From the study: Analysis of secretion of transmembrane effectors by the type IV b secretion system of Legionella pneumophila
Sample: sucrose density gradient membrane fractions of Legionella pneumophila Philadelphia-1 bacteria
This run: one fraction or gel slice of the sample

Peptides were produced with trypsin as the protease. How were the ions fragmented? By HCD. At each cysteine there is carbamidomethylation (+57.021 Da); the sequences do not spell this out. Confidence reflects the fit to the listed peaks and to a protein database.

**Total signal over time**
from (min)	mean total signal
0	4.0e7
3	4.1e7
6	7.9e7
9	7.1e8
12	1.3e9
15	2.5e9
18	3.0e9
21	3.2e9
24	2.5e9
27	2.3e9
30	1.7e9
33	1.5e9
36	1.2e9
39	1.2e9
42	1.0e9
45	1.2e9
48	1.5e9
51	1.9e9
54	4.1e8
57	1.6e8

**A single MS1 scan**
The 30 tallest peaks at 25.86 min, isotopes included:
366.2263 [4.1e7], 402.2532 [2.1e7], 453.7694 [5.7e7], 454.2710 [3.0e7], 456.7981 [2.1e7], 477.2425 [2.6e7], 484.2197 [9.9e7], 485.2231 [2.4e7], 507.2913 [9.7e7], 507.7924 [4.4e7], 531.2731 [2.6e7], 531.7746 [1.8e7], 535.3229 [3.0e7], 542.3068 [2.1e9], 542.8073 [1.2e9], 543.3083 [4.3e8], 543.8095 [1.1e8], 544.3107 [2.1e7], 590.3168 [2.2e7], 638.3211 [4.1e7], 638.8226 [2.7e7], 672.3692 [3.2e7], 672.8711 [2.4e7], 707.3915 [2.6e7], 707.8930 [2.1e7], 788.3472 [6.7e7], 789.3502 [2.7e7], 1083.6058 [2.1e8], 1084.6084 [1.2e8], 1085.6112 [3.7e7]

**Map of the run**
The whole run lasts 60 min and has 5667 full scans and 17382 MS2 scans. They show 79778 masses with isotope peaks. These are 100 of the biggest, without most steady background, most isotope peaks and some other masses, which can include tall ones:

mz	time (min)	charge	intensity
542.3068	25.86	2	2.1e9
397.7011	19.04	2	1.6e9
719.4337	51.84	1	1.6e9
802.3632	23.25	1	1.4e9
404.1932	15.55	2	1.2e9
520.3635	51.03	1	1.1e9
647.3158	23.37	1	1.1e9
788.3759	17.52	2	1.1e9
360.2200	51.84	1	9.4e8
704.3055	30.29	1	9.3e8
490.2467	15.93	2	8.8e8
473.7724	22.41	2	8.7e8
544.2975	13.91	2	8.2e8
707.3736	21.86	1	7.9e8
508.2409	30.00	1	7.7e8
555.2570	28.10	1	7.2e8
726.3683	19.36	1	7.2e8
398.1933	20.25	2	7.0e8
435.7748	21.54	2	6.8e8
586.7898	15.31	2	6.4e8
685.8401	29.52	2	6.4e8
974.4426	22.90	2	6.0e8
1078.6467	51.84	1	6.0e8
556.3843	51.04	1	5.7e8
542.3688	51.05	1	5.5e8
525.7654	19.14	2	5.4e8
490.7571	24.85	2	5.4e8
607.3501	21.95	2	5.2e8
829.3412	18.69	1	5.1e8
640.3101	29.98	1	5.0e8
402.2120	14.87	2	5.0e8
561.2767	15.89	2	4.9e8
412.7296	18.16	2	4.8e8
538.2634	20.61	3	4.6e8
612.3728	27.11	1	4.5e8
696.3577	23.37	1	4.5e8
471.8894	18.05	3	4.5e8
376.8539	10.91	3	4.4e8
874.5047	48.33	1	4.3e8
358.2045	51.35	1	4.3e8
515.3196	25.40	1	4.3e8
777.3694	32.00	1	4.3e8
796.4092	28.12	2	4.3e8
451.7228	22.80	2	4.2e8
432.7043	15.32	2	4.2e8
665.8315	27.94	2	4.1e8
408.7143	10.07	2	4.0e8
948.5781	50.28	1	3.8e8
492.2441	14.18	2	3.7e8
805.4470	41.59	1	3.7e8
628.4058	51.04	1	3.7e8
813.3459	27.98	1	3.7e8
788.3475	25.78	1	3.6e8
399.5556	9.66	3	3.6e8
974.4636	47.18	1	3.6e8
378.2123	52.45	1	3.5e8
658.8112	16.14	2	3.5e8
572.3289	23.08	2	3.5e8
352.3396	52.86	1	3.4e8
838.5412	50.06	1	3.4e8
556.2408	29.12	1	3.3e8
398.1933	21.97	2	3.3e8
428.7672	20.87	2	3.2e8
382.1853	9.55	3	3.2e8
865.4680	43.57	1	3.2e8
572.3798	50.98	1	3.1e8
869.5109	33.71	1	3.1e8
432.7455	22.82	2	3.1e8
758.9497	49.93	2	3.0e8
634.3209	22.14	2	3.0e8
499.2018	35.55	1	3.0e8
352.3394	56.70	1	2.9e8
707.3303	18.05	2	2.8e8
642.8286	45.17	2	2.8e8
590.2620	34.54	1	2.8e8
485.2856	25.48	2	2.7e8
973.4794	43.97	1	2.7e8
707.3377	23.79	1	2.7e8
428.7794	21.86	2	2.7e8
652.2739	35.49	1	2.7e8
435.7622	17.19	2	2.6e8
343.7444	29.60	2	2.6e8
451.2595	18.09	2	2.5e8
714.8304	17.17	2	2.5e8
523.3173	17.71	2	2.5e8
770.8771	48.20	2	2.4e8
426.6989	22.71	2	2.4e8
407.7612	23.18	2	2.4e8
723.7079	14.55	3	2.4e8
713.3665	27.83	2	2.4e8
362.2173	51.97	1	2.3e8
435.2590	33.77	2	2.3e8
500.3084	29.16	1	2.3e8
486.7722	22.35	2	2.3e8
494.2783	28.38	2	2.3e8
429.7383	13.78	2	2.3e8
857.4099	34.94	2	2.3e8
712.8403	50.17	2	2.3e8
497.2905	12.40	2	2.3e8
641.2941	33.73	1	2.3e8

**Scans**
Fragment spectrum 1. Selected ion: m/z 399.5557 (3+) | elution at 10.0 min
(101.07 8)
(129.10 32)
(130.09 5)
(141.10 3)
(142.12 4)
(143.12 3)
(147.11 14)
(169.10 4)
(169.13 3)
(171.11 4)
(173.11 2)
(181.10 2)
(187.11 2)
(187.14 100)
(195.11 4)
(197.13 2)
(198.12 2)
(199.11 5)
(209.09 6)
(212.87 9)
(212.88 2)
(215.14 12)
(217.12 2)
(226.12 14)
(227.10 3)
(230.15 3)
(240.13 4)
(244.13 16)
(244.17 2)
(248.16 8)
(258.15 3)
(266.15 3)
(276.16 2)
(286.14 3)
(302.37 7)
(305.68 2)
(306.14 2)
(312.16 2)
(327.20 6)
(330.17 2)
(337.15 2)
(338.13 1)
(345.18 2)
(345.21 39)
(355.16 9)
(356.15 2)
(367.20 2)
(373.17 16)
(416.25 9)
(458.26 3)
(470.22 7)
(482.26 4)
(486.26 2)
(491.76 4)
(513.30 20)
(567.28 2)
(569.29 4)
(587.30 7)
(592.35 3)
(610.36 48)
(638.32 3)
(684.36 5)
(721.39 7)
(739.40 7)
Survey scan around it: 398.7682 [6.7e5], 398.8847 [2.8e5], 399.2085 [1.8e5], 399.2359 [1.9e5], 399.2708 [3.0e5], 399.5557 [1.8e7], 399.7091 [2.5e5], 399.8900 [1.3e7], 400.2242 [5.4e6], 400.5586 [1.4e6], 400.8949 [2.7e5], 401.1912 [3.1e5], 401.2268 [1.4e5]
First choice: TIDKEPPAPTK
Confidence in the match: secure, 99%
From: Transporter (JBJ86_07890, A0A128XDU8)
Interpreted peaks: y1 147.11, y2 248.16, y3 345.21, y3++ 173.11, y4 416.25, y5 513.30, y6 610.36, y6++ 305.68, y7 739.40, y9++ 491.76, b2 215.14, b3 330.17, b4 458.26, b5 587.30, b6 684.36, y1-H2O 129.10, y1-NH3 130.09, y2-H2O 230.15, y3-H2O 327.20, y6-H2O 592.35, y7-H2O 721.39, b2-H2O 197.13, b3-H2O 312.16, b5-H2O 569.29, a2 187.14, int(PA-CO) 141.10, int(PA) 169.10, int(PT-CO) 171.11, int(PT-H2O) 181.10, int(PP) 195.11, int(PT) 199.11, int(EP-H2O) 209.09, int(EP) 227.10, int(KE-H2O) 240.13, int(DK) 244.13, int(KE) 258.15, int(PPA) 266.15, int(DKE-H2O) 355.16, int(PAPT) 367.20, int(DKE) 373.17, int(DKEP) 470.22, int(IDKE) 486.26

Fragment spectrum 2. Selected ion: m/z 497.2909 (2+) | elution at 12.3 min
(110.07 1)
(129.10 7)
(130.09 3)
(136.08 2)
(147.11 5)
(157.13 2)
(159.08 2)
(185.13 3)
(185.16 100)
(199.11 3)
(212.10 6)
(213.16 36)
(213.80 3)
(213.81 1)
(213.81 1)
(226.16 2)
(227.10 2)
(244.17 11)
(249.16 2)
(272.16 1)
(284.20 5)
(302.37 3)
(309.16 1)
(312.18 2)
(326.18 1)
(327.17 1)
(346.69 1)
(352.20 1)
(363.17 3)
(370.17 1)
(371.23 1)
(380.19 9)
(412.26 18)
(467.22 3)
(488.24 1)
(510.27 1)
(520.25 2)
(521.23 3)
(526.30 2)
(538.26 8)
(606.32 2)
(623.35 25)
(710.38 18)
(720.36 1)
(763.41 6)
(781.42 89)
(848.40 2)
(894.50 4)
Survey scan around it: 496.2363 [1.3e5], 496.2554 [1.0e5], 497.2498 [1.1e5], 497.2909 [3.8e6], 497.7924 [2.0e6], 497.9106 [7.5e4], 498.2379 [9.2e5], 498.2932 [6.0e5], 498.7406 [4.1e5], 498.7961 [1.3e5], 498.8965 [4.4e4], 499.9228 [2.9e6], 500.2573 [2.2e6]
First choice: VIASPNPAPK
Confidence in the match: secure, 99%
From: Cytochrome c type biogenesis protein CycH (JBK99_10270, A0A128KZU2)
Interpreted peaks: y1 147.11, y2 244.17, y4 412.26, y5 526.30, y6 623.35, y6++ 312.18, y7 710.38, y8 781.42, y9 894.50, b2 213.16, b3 284.20, b4 371.23, y1-H2O 129.10, y1-NH3 130.09, y2-H2O 226.16, y6-NH3 606.32, y7-H2O++ 346.69, y8-H2O 763.41, a2 185.16, int(IA-CO) 157.13, int(AS) 159.08, int(IA) 185.13, int(PN) 212.10, int(IAS) 272.16, int(PNP) 309.16, int(ASPN) 370.17, int(PNPA) 380.19

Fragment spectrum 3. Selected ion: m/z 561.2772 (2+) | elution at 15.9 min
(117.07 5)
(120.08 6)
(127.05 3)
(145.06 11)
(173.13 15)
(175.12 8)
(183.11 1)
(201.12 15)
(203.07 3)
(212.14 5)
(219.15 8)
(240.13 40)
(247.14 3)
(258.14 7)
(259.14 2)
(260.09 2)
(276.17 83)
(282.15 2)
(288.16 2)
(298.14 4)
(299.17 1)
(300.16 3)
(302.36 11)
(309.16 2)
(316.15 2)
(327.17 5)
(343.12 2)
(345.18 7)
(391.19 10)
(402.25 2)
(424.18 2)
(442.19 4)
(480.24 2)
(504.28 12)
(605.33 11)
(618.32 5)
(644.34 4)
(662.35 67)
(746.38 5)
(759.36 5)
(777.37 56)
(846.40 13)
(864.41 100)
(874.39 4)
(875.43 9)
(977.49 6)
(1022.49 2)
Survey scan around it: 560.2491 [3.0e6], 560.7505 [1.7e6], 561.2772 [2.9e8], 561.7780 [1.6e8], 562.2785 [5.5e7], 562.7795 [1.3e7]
First choice: GSLSDGTLDTR
Confidence in the match: secure, 99%
From: Lpg1974 family pore-forming outer membrane protein (O6C86_10850, A0AAP3HGA8)
Interpreted peaks: y1 175.12, y2 276.17, y3 391.19, y4 504.28, y5 605.33, y6 662.35, y7 777.37, y8 864.41, y9 977.49, b2 145.06, b3 258.14, b4 345.18, y2-NH3 259.14, y6-H2O 644.34, y7-H2O 759.36, y9-H2O++ 480.24, b2-H2O 127.05, b3-H2O 240.13, b4-H2O 327.17, b5-H2O 442.19, a2 117.07, int(SL-CO) 173.13, int(SL-H2O) 183.11, int(SL) 201.12, int(SD) 203.07, int(SDG) 260.09, int(SLS) 288.16, int(LSD-H2O) 298.14, int(LSD) 316.15

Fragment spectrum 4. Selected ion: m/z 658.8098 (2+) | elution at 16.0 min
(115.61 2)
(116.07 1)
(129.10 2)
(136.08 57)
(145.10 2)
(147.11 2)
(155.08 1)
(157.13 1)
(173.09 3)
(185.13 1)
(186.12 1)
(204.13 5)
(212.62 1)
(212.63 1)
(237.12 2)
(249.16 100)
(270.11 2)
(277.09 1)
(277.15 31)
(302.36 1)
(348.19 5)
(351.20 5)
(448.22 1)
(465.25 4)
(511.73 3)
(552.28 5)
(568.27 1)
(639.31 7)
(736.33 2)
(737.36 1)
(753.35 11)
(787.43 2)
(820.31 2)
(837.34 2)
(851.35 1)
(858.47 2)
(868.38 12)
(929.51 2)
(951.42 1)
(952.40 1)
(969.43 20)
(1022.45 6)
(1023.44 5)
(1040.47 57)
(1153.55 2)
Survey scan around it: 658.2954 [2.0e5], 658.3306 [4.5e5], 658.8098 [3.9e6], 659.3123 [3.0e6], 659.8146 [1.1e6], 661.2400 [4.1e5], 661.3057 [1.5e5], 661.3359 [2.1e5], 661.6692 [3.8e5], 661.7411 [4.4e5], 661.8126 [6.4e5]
First choice: YIATDNSSNFGK
Confidence in the match: uncertain, 50%
Close rivals: YLATDNSSNFGK (uncertain, 50%)
Leucine and isoleucine cannot be told apart here.
From: Opacity protein-like surface antigen (JBJ86_09400, A0A378K2V1)
Interpreted peaks under the best match: y1 147.11, y2 204.13, y3 351.20, y4 465.25, y5 552.28, y6 639.31, y7 753.35, y8 868.38, y9 969.43, y10 1040.47, y11 1153.55, b2 277.15, b3 348.19, y1-H2O 129.10, y2-H2O 186.12, y4-NH3 448.22, y7-NH3 736.33, y8-NH3 851.35, y9-H2O 951.42, y9-NH3 952.40, y10-H2O 1022.45, y10-NH3 1023.44, y10-H2O++ 511.73, y11-H2O++ 568.27, a2 249.16, int(AT-CO) 145.10, int(AT-H2O) 155.08, int(IA-CO) 157.13, int(AT) 173.09, int(IA) 185.13, imm. Y 136.08

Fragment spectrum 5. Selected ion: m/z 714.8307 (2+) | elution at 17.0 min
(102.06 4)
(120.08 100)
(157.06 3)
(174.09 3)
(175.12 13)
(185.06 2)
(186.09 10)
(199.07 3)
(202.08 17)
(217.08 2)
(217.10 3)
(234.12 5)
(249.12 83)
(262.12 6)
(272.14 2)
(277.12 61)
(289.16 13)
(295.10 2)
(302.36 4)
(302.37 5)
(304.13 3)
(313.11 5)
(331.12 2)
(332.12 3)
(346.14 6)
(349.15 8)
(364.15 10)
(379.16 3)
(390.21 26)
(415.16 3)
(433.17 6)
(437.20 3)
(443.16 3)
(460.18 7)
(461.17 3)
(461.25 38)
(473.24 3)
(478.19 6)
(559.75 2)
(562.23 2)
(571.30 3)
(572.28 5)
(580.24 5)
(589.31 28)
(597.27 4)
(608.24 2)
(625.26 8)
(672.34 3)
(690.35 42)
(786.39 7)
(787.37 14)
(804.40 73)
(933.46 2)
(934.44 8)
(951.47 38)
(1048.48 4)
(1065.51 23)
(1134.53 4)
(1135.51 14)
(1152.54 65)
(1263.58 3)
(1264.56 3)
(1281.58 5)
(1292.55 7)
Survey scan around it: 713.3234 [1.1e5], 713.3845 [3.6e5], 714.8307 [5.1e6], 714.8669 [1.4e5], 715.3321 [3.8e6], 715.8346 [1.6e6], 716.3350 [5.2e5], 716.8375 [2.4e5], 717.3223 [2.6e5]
First choice: FESNFNTQATNR
Confidence in the match: secure, 99%
From: Lysozyme C (LYZ, P00698, Gallus gallus), a common contaminant
Interpreted peaks: y1 175.12, y2 289.16, y3 390.21, y4 461.25, y5 589.31, y6 690.35, y7 804.40, y8 951.47, y9 1065.51, y10 1152.54, y11 1281.58, b2 277.12, b3 364.15, b4 478.19, b5 625.26, y2-NH3 272.14, y5-H2O 571.30, y5-NH3 572.28, y6-H2O 672.34, y7-H2O 786.39, y7-NH3 787.37, y8-H2O 933.46, y8-NH3 934.44, y9-NH3 1048.48, y10-H2O 1134.53, y10-NH3 1135.51, y11-H2O 1263.58, y11-NH3 1264.56, b3-H2O 346.14, b4-H2O 460.18, b4-NH3 461.17, b5-NH3 608.24, a2 249.12, a5 597.27, int(SN-CO) 174.09, int(ES-H2O) 199.07, int(SN) 202.08, int(ES) 217.08, int(NF-CO) 234.12, int(NF) 262.12, int(ESN-H2O) 313.11, int(ESN) 331.12, int(SNF) 349.15, imm. E 102.06, imm. F 120.08

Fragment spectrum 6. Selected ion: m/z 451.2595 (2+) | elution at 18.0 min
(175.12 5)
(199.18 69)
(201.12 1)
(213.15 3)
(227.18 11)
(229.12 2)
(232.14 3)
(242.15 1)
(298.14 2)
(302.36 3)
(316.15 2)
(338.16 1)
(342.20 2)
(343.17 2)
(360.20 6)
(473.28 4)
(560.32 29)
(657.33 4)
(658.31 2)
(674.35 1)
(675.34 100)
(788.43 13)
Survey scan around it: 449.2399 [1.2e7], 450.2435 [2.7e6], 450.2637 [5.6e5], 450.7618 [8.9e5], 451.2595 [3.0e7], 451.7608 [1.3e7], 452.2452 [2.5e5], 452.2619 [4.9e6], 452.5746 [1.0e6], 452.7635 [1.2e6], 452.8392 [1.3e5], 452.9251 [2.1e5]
First choice: LIDSLQGR
Confidence in the match: secure, 99%
From: DotF (dotF, O54615)
Interpreted peaks: y1 175.12, y2 232.14, y3 360.20, y4 473.28, y5 560.32, y6 675.34, y7 788.43, b2 227.18, b3 342.20, y3-NH3 343.17, y6-H2O 657.33, y6-NH3 658.31, a2 199.18, int(SL) 201.12, int(ID) 229.12, int(LQ) 242.15, int(IDS-H2O) 298.14, int(IDS) 316.15

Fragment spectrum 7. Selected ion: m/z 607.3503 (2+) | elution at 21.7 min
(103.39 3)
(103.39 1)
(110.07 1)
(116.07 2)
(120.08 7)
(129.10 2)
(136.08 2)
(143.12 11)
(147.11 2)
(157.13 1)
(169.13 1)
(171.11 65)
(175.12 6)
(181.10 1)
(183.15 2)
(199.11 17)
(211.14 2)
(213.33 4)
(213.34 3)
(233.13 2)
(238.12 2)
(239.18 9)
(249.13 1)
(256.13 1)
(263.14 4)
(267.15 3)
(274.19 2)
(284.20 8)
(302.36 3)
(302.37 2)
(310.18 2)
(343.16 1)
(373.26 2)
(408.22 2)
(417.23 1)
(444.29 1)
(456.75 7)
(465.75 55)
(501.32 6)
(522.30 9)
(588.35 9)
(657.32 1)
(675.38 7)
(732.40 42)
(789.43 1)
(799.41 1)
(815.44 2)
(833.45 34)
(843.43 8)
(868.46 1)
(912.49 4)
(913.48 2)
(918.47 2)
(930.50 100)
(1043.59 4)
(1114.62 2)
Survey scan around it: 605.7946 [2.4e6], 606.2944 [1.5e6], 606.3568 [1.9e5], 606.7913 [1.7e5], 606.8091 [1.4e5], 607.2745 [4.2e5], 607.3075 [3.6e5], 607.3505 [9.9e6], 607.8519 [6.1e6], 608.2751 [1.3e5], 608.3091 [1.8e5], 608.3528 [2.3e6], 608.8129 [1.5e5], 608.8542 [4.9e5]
First choice: VALPTGSSGAVVR
Confidence in the match: secure, 99%
From: Major outer membrane protein (JBJ86_03440, A0AAN5SZX1)
Interpreted peaks: y1 175.12, y2 274.19, y3 373.26, y4 444.29, y5 501.32, y6 588.35, y7 675.38, y8 732.40, y9 833.45, y9++ 417.23, y10 930.50, y10++ 465.75, y11 1043.59, y11++ 522.30, y12 1114.62, b2 171.11, b3 284.20, y9-H2O 815.44, y9-H2O++ 408.22, y10-H2O 912.49, y10-NH3 913.48, y10-H2O++ 456.75, a2 143.12, int(PT-H2O) 181.10, int(LP-CO) 183.15, int(PT) 199.11, int(LP) 211.14, int(PTG-H2O) 238.12, int(PTG) 256.13, int(PTGS) 343.16

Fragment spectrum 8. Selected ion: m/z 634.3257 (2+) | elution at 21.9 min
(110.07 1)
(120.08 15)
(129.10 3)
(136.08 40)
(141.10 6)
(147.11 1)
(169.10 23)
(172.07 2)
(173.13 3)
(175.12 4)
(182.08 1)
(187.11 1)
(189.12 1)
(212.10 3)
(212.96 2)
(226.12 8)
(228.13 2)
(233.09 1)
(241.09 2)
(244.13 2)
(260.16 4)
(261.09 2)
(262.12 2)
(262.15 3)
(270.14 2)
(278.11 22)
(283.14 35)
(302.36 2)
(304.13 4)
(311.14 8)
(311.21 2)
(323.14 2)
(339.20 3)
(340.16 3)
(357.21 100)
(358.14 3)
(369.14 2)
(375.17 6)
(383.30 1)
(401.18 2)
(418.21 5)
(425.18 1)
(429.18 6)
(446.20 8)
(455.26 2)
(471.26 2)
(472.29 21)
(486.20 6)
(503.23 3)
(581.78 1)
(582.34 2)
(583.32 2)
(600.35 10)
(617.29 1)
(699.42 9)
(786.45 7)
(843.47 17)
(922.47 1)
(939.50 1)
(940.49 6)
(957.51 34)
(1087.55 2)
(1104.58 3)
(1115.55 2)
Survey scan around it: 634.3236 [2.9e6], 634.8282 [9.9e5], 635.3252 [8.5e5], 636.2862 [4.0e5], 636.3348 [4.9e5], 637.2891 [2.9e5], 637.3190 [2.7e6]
First choice: YFNGSVQPISR
Confidence in the match: secure, 99%
From: Ribonucleoside-diphosphate reductase (JBJ86_08090, A0A129JNG0)
Interpreted peaks: y1 175.12, y2 262.15, y4 472.29, y5 600.35, y6 699.42, y7 786.45, y8 843.47, y9 957.51, y10 1104.58, b2 311.14, b3 425.18, y4-NH3 455.26, y5-H2O 582.34, y5-NH3 583.32, y9-H2O 939.50, y9-NH3 940.49, y10-NH3 1087.55, a2 283.14, int(SV-H2O) 169.10, int(NG) 172.07, int(SV) 187.11, int(QP) 226.12, int(VQ) 228.13, int(GSV) 244.13, int(FN) 262.12, int(QPI) 339.20, imm. F 120.08, imm. Y 136.08

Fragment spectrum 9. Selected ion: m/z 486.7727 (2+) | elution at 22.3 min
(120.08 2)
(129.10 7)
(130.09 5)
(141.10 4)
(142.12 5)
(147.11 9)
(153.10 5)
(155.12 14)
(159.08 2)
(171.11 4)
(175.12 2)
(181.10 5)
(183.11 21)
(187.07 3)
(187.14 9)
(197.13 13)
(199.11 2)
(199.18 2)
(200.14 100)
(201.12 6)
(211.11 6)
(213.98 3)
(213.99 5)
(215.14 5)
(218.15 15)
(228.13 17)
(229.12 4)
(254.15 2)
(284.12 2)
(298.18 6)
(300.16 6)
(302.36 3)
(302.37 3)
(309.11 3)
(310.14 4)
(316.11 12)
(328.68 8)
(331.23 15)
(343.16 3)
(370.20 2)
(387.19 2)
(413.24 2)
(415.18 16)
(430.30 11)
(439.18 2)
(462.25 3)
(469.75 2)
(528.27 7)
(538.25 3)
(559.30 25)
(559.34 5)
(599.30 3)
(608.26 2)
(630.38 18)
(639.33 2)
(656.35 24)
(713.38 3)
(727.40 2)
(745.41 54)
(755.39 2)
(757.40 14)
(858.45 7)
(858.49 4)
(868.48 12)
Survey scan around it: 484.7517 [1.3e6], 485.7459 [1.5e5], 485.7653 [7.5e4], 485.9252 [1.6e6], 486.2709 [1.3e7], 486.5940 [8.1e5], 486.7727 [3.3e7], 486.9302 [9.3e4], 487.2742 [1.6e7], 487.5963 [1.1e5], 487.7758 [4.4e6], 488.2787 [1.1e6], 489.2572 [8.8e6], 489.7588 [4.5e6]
First choice: NLDAEVLAK
Confidence in the match: secure, 99%
From: DUF945 domain-containing protein (JBJ86_08235, A0AAN5T1A0)
Interpreted peaks: y1 147.11, y2 218.15, y3 331.23, y4 430.30, y5 559.34, y6 630.38, y7 745.41, y8 858.49, b2 228.13, b3 343.16, b7 755.39, y1-H2O 129.10, y1-NH3 130.09, y2-NH3 201.12, y7-H2O 727.40, b2-NH3 211.11, a2 200.14, int(DA-CO) 159.08, int(DA) 187.07, int(LD) 229.12, int(LDA) 300.16, int(DAE) 316.11, int(AEVL) 413.24, int(DAEV) 415.18

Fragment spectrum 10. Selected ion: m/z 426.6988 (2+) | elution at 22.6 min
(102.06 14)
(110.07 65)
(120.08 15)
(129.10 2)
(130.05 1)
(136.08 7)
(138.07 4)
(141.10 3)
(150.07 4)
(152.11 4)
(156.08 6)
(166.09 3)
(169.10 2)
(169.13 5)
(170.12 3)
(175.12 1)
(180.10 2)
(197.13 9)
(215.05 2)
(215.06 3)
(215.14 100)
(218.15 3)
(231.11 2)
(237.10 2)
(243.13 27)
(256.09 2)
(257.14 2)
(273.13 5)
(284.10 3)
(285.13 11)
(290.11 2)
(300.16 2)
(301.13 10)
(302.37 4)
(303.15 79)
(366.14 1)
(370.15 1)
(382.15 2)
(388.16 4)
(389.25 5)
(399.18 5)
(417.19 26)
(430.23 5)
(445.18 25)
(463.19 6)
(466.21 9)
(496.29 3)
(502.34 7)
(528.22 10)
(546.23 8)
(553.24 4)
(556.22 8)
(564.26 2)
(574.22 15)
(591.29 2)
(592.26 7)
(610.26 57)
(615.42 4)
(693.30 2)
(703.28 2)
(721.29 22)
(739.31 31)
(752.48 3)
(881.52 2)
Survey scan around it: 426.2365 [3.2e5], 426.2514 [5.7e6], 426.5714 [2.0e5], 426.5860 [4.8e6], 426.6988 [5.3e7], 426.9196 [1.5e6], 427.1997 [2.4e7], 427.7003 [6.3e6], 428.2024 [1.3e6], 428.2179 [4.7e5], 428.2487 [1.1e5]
First choice: LEGSYHF
Confidence in the match: secure, 99%
From: Major outer membrane protein (lpg2961, Q5ZRC1)
Interpreted peaks: y1 166.09, y2 303.15, y3 466.21, y4 553.24, y5 610.26, y6 739.31, y6++ 370.15, b2 243.13, b3 300.16, y2-H2O 285.13, y5-H2O 592.26, y6-H2O 721.29, a2 215.14, int(YH-CO) 273.13, int(YH) 301.13, int(SYH) 388.16, int(GSYH) 445.18, imm. E 102.06, imm. H 110.07, imm. F 120.08, imm. Y 136.08

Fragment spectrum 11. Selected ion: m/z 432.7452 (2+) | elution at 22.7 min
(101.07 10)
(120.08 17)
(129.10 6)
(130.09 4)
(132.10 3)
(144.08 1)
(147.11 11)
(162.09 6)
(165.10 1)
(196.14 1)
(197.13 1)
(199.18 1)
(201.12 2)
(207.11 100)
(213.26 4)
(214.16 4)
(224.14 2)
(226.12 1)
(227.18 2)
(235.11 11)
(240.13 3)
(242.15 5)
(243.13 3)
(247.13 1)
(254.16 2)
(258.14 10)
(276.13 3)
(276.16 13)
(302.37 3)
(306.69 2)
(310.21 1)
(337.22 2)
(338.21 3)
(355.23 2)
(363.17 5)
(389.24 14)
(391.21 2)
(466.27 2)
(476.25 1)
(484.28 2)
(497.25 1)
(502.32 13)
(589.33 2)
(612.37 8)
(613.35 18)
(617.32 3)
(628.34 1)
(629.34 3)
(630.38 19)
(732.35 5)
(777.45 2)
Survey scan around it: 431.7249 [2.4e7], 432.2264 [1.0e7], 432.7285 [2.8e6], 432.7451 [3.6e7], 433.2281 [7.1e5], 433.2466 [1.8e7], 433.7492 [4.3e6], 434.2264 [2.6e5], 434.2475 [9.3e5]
First choice: SFQIIEK
Confidence in the match: secure, 99%
From: Phasin family protein (JBJ86_08120, A0AAN5PJ90)
Interpreted peaks: y1 147.11, y2 276.16, y3 389.24, y4 502.32, y5 630.38, y6 777.45, b2 235.11, b3 363.17, b4 476.25, b5 589.33, y1-H2O 129.10, y1-NH3 130.09, y2-H2O 258.14, y5-H2O 612.37, y5-NH3 613.35, y5-H2O++ 306.69, a2 207.11, int(II-CO) 199.18, int(QI-CO) 214.16, int(II) 227.18, int(QI) 242.15, int(IE) 243.13, int(FQ) 276.13, int(QII) 355.23, int(QIIE) 484.28, imm. Q 101.07, imm. F 120.08

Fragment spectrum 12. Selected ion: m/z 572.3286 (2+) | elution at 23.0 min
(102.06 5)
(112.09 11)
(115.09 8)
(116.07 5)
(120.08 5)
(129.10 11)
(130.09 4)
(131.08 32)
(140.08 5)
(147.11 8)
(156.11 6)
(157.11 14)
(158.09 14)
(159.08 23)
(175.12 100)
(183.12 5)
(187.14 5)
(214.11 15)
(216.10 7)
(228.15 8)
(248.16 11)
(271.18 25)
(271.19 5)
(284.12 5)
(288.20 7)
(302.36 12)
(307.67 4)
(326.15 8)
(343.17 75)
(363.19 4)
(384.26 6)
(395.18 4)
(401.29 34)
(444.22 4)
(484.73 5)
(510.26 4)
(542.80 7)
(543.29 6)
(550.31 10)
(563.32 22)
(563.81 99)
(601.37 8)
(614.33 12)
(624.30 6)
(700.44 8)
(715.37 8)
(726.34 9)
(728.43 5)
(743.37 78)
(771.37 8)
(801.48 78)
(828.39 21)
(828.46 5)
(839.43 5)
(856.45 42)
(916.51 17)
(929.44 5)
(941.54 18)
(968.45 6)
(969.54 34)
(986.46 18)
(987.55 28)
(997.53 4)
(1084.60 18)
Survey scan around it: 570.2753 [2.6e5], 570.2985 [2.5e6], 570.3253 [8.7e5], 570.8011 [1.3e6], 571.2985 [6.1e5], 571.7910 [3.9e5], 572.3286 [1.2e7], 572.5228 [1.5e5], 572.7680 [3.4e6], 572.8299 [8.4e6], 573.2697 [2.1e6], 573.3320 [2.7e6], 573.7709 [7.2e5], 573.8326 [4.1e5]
First choice: RADTVAEILR
Confidence in the match: secure, 99%
From: Peptidoglycan-associated lipoprotein (pal, P26493)
Interpreted peaks: y1 175.12, y2 288.20, y3 401.29, y5 601.37, y6 700.44, y7 801.48, y8 916.51, y9 987.55, b2 228.15, b3 343.17, b4 444.22, b5 543.29, b6 614.33, b6++ 307.67, b7 743.37, b8 856.45, b9 969.54, y1-H2O 157.11, y1-NH3 158.09, y2-NH3 271.18, y3-NH3 384.26, b3-NH3 326.15, b7-NH3 726.34, b7-H2O++ 363.19, b8-NH3 839.43, a7 715.37, a8 828.46, a9 941.54, p-H2O++ 563.32, p-NH3++ 563.81, imm. E 102.06, imm. R-NH3 112.09

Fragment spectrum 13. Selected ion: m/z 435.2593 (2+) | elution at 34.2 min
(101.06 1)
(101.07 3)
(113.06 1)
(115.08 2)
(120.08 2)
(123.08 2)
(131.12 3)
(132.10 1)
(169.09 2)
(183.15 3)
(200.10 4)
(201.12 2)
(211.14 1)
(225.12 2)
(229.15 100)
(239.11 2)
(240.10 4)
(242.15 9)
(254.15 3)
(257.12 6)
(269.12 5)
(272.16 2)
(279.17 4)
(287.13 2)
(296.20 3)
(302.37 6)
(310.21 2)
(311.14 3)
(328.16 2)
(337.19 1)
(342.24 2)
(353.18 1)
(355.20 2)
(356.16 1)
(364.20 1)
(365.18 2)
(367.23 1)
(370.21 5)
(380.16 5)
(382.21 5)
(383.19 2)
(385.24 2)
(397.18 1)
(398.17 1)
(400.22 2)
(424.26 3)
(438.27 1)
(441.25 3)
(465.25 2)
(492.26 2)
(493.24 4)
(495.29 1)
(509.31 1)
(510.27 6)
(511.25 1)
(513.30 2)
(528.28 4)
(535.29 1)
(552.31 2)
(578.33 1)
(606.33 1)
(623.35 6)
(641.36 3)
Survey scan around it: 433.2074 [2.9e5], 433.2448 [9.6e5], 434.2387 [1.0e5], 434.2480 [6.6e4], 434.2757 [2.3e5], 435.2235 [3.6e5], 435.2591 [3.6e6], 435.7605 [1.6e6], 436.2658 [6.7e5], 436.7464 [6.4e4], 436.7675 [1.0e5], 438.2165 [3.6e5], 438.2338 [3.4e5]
First choice: LQQASLPL
Confidence in the match: secure, 99%
From: Chymotrypsinogen A (P00766, Bos taurus), a common contaminant
Interpreted peaks: y1 132.10, y2 229.15, y3 342.24, b2 242.15, b3 370.21, b4 441.25, b5 528.28, b6 641.36, y2-H2O 211.14, b2-NH3 225.12, b3-NH3 353.18, b5-H2O 510.27, b5-NH3 511.25, b6-H2O 623.35, int(QA) 200.10, int(SL) 201.12, int(ASL-H2O) 254.15, int(QQ) 257.12, int(QAS-H2O) 269.12, int(ASL) 272.16, int(QAS) 287.13, int(QQA) 328.16, int(QASL) 400.22, imm. Q 101.07

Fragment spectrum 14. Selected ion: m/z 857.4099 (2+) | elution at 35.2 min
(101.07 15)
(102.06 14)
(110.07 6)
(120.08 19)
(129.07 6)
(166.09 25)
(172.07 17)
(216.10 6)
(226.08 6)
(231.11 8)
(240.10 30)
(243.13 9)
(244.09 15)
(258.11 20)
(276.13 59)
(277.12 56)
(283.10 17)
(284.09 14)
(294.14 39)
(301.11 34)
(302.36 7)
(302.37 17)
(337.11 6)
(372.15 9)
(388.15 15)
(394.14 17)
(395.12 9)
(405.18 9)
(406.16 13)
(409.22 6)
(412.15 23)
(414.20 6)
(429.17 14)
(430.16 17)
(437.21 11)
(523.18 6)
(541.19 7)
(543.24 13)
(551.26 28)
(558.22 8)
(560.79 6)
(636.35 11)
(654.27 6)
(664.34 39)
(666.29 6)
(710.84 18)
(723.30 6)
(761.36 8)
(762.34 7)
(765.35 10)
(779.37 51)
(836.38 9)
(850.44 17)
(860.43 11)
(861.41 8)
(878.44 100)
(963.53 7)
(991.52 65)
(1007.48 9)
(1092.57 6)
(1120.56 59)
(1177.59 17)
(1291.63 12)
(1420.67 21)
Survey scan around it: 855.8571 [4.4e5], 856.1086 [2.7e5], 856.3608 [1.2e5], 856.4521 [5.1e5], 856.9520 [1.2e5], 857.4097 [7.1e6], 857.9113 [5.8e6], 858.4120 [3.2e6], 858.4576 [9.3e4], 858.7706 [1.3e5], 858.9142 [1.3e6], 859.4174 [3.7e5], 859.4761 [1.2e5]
First choice: LGEHNIDVLEGNEQF
Confidence in the match: secure, 99%
From: Trypsin (P00761, Sus scrofa), a common contaminant
Interpreted peaks: y1 166.09, y2 294.14, y6 723.30, y7 836.38, b4 437.21, b5 551.26, b6 664.34, b7 779.37, b8 878.44, b9 991.52, b10 1120.56, b10++ 560.79, b11 1177.59, b12 1291.63, b13 1420.67, b13++ 710.84, y2-H2O 276.13, y2-NH3 277.12, y3-H2O 405.18, y3-NH3 406.16, b7-H2O 761.36, b7-NH3 762.34, b8-H2O 860.43, b8-NH3 861.41, a4 409.22, a6 636.35, a8 850.44, a9 963.53, a10 1092.57, int(GN) 172.07, int(NE-CO) 216.10, int(NE-H2O) 226.08, int(EQ-H2O) 240.10, int(LE) 243.13, int(NE) 244.09, int(EQ) 258.11, int(EGN-H2O) 283.10, int(EGN) 301.11, int(NEQ) 372.15, int(LEGN) 414.20, int(GNEQ) 429.17, int(EGNE) 430.16, imm. Q 101.07, imm. E 102.06, imm. H 110.07, imm. F 120.08

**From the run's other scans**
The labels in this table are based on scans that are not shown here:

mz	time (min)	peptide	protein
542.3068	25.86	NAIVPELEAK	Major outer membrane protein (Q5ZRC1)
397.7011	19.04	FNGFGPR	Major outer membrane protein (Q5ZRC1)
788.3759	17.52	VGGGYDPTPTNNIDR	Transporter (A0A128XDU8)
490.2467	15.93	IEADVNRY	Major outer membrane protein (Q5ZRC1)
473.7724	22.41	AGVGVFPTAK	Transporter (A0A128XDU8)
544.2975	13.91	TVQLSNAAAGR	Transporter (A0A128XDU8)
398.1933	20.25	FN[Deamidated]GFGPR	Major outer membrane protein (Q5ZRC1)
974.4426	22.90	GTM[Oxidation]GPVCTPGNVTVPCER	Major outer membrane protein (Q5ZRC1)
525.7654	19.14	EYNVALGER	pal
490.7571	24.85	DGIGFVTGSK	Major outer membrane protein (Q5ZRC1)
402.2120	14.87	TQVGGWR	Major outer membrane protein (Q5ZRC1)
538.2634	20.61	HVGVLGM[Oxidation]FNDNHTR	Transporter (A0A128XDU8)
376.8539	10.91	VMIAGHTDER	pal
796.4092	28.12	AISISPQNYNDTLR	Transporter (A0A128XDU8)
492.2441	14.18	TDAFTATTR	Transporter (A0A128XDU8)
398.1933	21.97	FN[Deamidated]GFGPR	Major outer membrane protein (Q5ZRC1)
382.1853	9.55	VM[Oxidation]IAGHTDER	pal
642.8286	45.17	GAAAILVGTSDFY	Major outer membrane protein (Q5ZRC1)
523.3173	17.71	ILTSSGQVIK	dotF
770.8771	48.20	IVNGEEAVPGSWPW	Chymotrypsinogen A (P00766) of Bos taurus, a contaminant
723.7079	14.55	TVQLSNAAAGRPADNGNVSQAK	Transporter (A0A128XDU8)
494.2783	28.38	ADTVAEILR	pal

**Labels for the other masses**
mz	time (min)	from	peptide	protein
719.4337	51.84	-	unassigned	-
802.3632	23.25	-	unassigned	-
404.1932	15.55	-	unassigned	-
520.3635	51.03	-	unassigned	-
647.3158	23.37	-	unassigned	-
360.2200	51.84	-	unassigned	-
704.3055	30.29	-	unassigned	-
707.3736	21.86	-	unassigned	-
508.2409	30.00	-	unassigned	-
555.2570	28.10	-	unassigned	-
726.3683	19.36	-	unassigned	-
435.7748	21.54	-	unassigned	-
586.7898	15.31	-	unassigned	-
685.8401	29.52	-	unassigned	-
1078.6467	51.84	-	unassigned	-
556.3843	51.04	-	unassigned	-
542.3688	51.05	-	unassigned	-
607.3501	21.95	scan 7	VALPTGSSGAVVR	Major outer membrane protein (A0AAN5SZX1)
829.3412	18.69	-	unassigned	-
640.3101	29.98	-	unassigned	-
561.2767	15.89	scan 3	GSLSDGTLDTR	Lpg1974 family pore-forming outer membrane protein (A0AAP3HGA8)
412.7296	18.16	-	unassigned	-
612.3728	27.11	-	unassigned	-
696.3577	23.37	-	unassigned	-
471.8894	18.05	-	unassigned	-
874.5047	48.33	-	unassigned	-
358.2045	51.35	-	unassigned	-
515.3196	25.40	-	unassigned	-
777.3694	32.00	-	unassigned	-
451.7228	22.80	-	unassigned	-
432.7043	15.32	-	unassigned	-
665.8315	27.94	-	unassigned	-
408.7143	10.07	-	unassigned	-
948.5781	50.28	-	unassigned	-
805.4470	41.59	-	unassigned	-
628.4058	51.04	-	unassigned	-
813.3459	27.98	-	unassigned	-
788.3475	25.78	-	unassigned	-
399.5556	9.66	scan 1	TIDKEPPAPTK	Transporter (A0A128XDU8)
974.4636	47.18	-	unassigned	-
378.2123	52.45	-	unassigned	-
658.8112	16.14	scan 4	YIATDNSSNFGK (I or L uncertain)	Opacity protein-like surface antigen (A0A378K2V1)
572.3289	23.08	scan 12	RADTVAEILR	pal
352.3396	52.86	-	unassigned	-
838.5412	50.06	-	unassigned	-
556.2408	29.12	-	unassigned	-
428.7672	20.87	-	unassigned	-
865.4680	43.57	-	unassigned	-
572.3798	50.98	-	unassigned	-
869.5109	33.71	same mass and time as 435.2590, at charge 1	LQQASLPL	Chymotrypsinogen A (P00766) of Bos taurus, a contaminant
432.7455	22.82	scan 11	SFQIIEK	Phasin family protein (A0AAN5PJ90)
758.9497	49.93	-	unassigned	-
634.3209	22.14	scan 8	YFNGSVQPISR	Ribonucleoside-diphosphate reductase (A0A129JNG0)
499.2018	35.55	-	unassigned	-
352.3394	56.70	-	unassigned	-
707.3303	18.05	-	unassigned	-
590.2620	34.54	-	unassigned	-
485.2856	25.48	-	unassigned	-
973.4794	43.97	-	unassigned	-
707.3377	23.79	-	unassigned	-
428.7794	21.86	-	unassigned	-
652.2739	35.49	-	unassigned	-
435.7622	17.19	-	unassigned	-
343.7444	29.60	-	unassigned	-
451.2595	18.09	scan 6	LIDSLQGR	dotF
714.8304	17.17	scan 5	FESNFNTQATNR	LYZ of Gallus gallus, a contaminant
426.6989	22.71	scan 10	LEGSYHF	Major outer membrane protein (Q5ZRC1)
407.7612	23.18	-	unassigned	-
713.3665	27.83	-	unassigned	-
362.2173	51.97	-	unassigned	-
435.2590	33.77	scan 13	LQQASLPL	Chymotrypsinogen A (P00766) of Bos taurus, a contaminant
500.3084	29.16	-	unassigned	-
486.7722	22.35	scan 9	NLDAEVLAK	DUF945 domain-containing protein (A0AAN5T1A0)
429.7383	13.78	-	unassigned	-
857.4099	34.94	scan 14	LGEHNIDVLEGNEQF	Trypsin (P00761) of Sus scrofa, a contaminant
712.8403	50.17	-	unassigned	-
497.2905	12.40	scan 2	VIASPNPAPK	Cytochrome c type biogenesis protein CycH (A0A128KZU2)
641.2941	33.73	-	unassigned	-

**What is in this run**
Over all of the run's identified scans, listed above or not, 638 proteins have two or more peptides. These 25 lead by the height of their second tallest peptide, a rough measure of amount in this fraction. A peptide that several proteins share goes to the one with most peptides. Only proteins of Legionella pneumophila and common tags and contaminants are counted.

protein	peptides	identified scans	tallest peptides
Major outer membrane protein (lpg2961, Q5ZRC1)	84	323	2.1e9 1.6e9 8.8e8
Transporter (JBJ86_07890, A0A128XDU8)	50	191	1.1e9 8.7e8 8.2e8
Peptidoglycan-associated lipoprotein (pal, P26493)	15	57	5.4e8 4.4e8 3.5e8
DotF (dotF, O54615)	23	40	2.5e8 2.5e8 1.2e8
Chymotrypsinogen A (P00766, Bos taurus), a common contaminant	20	76	2.4e8 2.3e8 2.2e8
Trypsin (P00761, Sus scrofa), a common contaminant	17	37	1.0e9 2.3e8 1.1e8
ATP synthase subunit alpha 2 (atpA2, Q5ZR99)	49	94	2.2e8 1.8e8 1.4e8
Lpg1974 family pore-forming outer membrane protein (O6C86_10850, A0AAP3HGA8)	26	44	4.9e8 1.7e8 1.0e8
DUF945 domain-containing protein (JBJ86_08235, A0AAN5T1A0)	59	149	2.3e8 1.6e8 1.2e8
Uncharacterized protein (C3928_07205, A0A0C9MJM3)	10	21	2.2e8 1.6e8 8.2e7
Outer membrane protein assembly factor BamB (bamB, Q5X521)	38	65	1.6e8 1.5e8 1.1e8
Phasin family protein (JBJ86_08120, A0AAN5PJ90)	16	57	3.1e8 1.5e8 1.3e8
ATP synthase subunit beta (atpD, Q5ZRA1)	51	121	1.4e8 1.4e8 1.3e8
UPF0422 protein lpg2959 (lpg2959, Q5ZRC3)	31	47	1.6e8 1.2e8 5.2e7
IcmE protein (icmE, O53087)	60	98	1.6e8 1.1e8 9.9e7
Major outer membrane protein (JBJ86_03440, A0AAN5SZX1)	19	26	5.2e8 1.1e8 1.1e8
Opacity protein-like surface antigen (JBJ86_09400, A0A378K2V1)	15	22	3.5e8 1.1e8 8.4e7
Elongation factor Tu (tuf1, Q5ZYP5)	23	46	9.8e7 9.5e7 2.8e7
Dihydrolipoyllysine-residue succinyltransferase component of 2-oxoglutarate dehydrogenase complex (sucB, Q5ZY40)	30	50	1.7e8 9.4e7 8.2e7
Chaperonin GroEL (groEL, Q5ZXP3)	37	70	9.5e7 9.3e7 7.8e7
Small ribosomal subunit protein uS2 (rpsB, Q5ZUS8)	24	34	1.2e8 8.9e7 6.3e7
Small ribosomal subunit protein uS12 (rpsL, Q5ZYP8)	6	10	1.1e8 8.9e7 3.0e7
ATP synthase subunit b (atpF, Q5ZR97)	10	20	2.1e8 8.7e7 6.0e7
Lysozyme C (LYZ, P00698, Gallus gallus), a common contaminant	21	32	2.5e8 8.6e7 5.9e7
Small ribosomal subunit protein uS3 (rpsC, Q5ZYN7)	22	29	2.2e8 8.5e7 4.3e7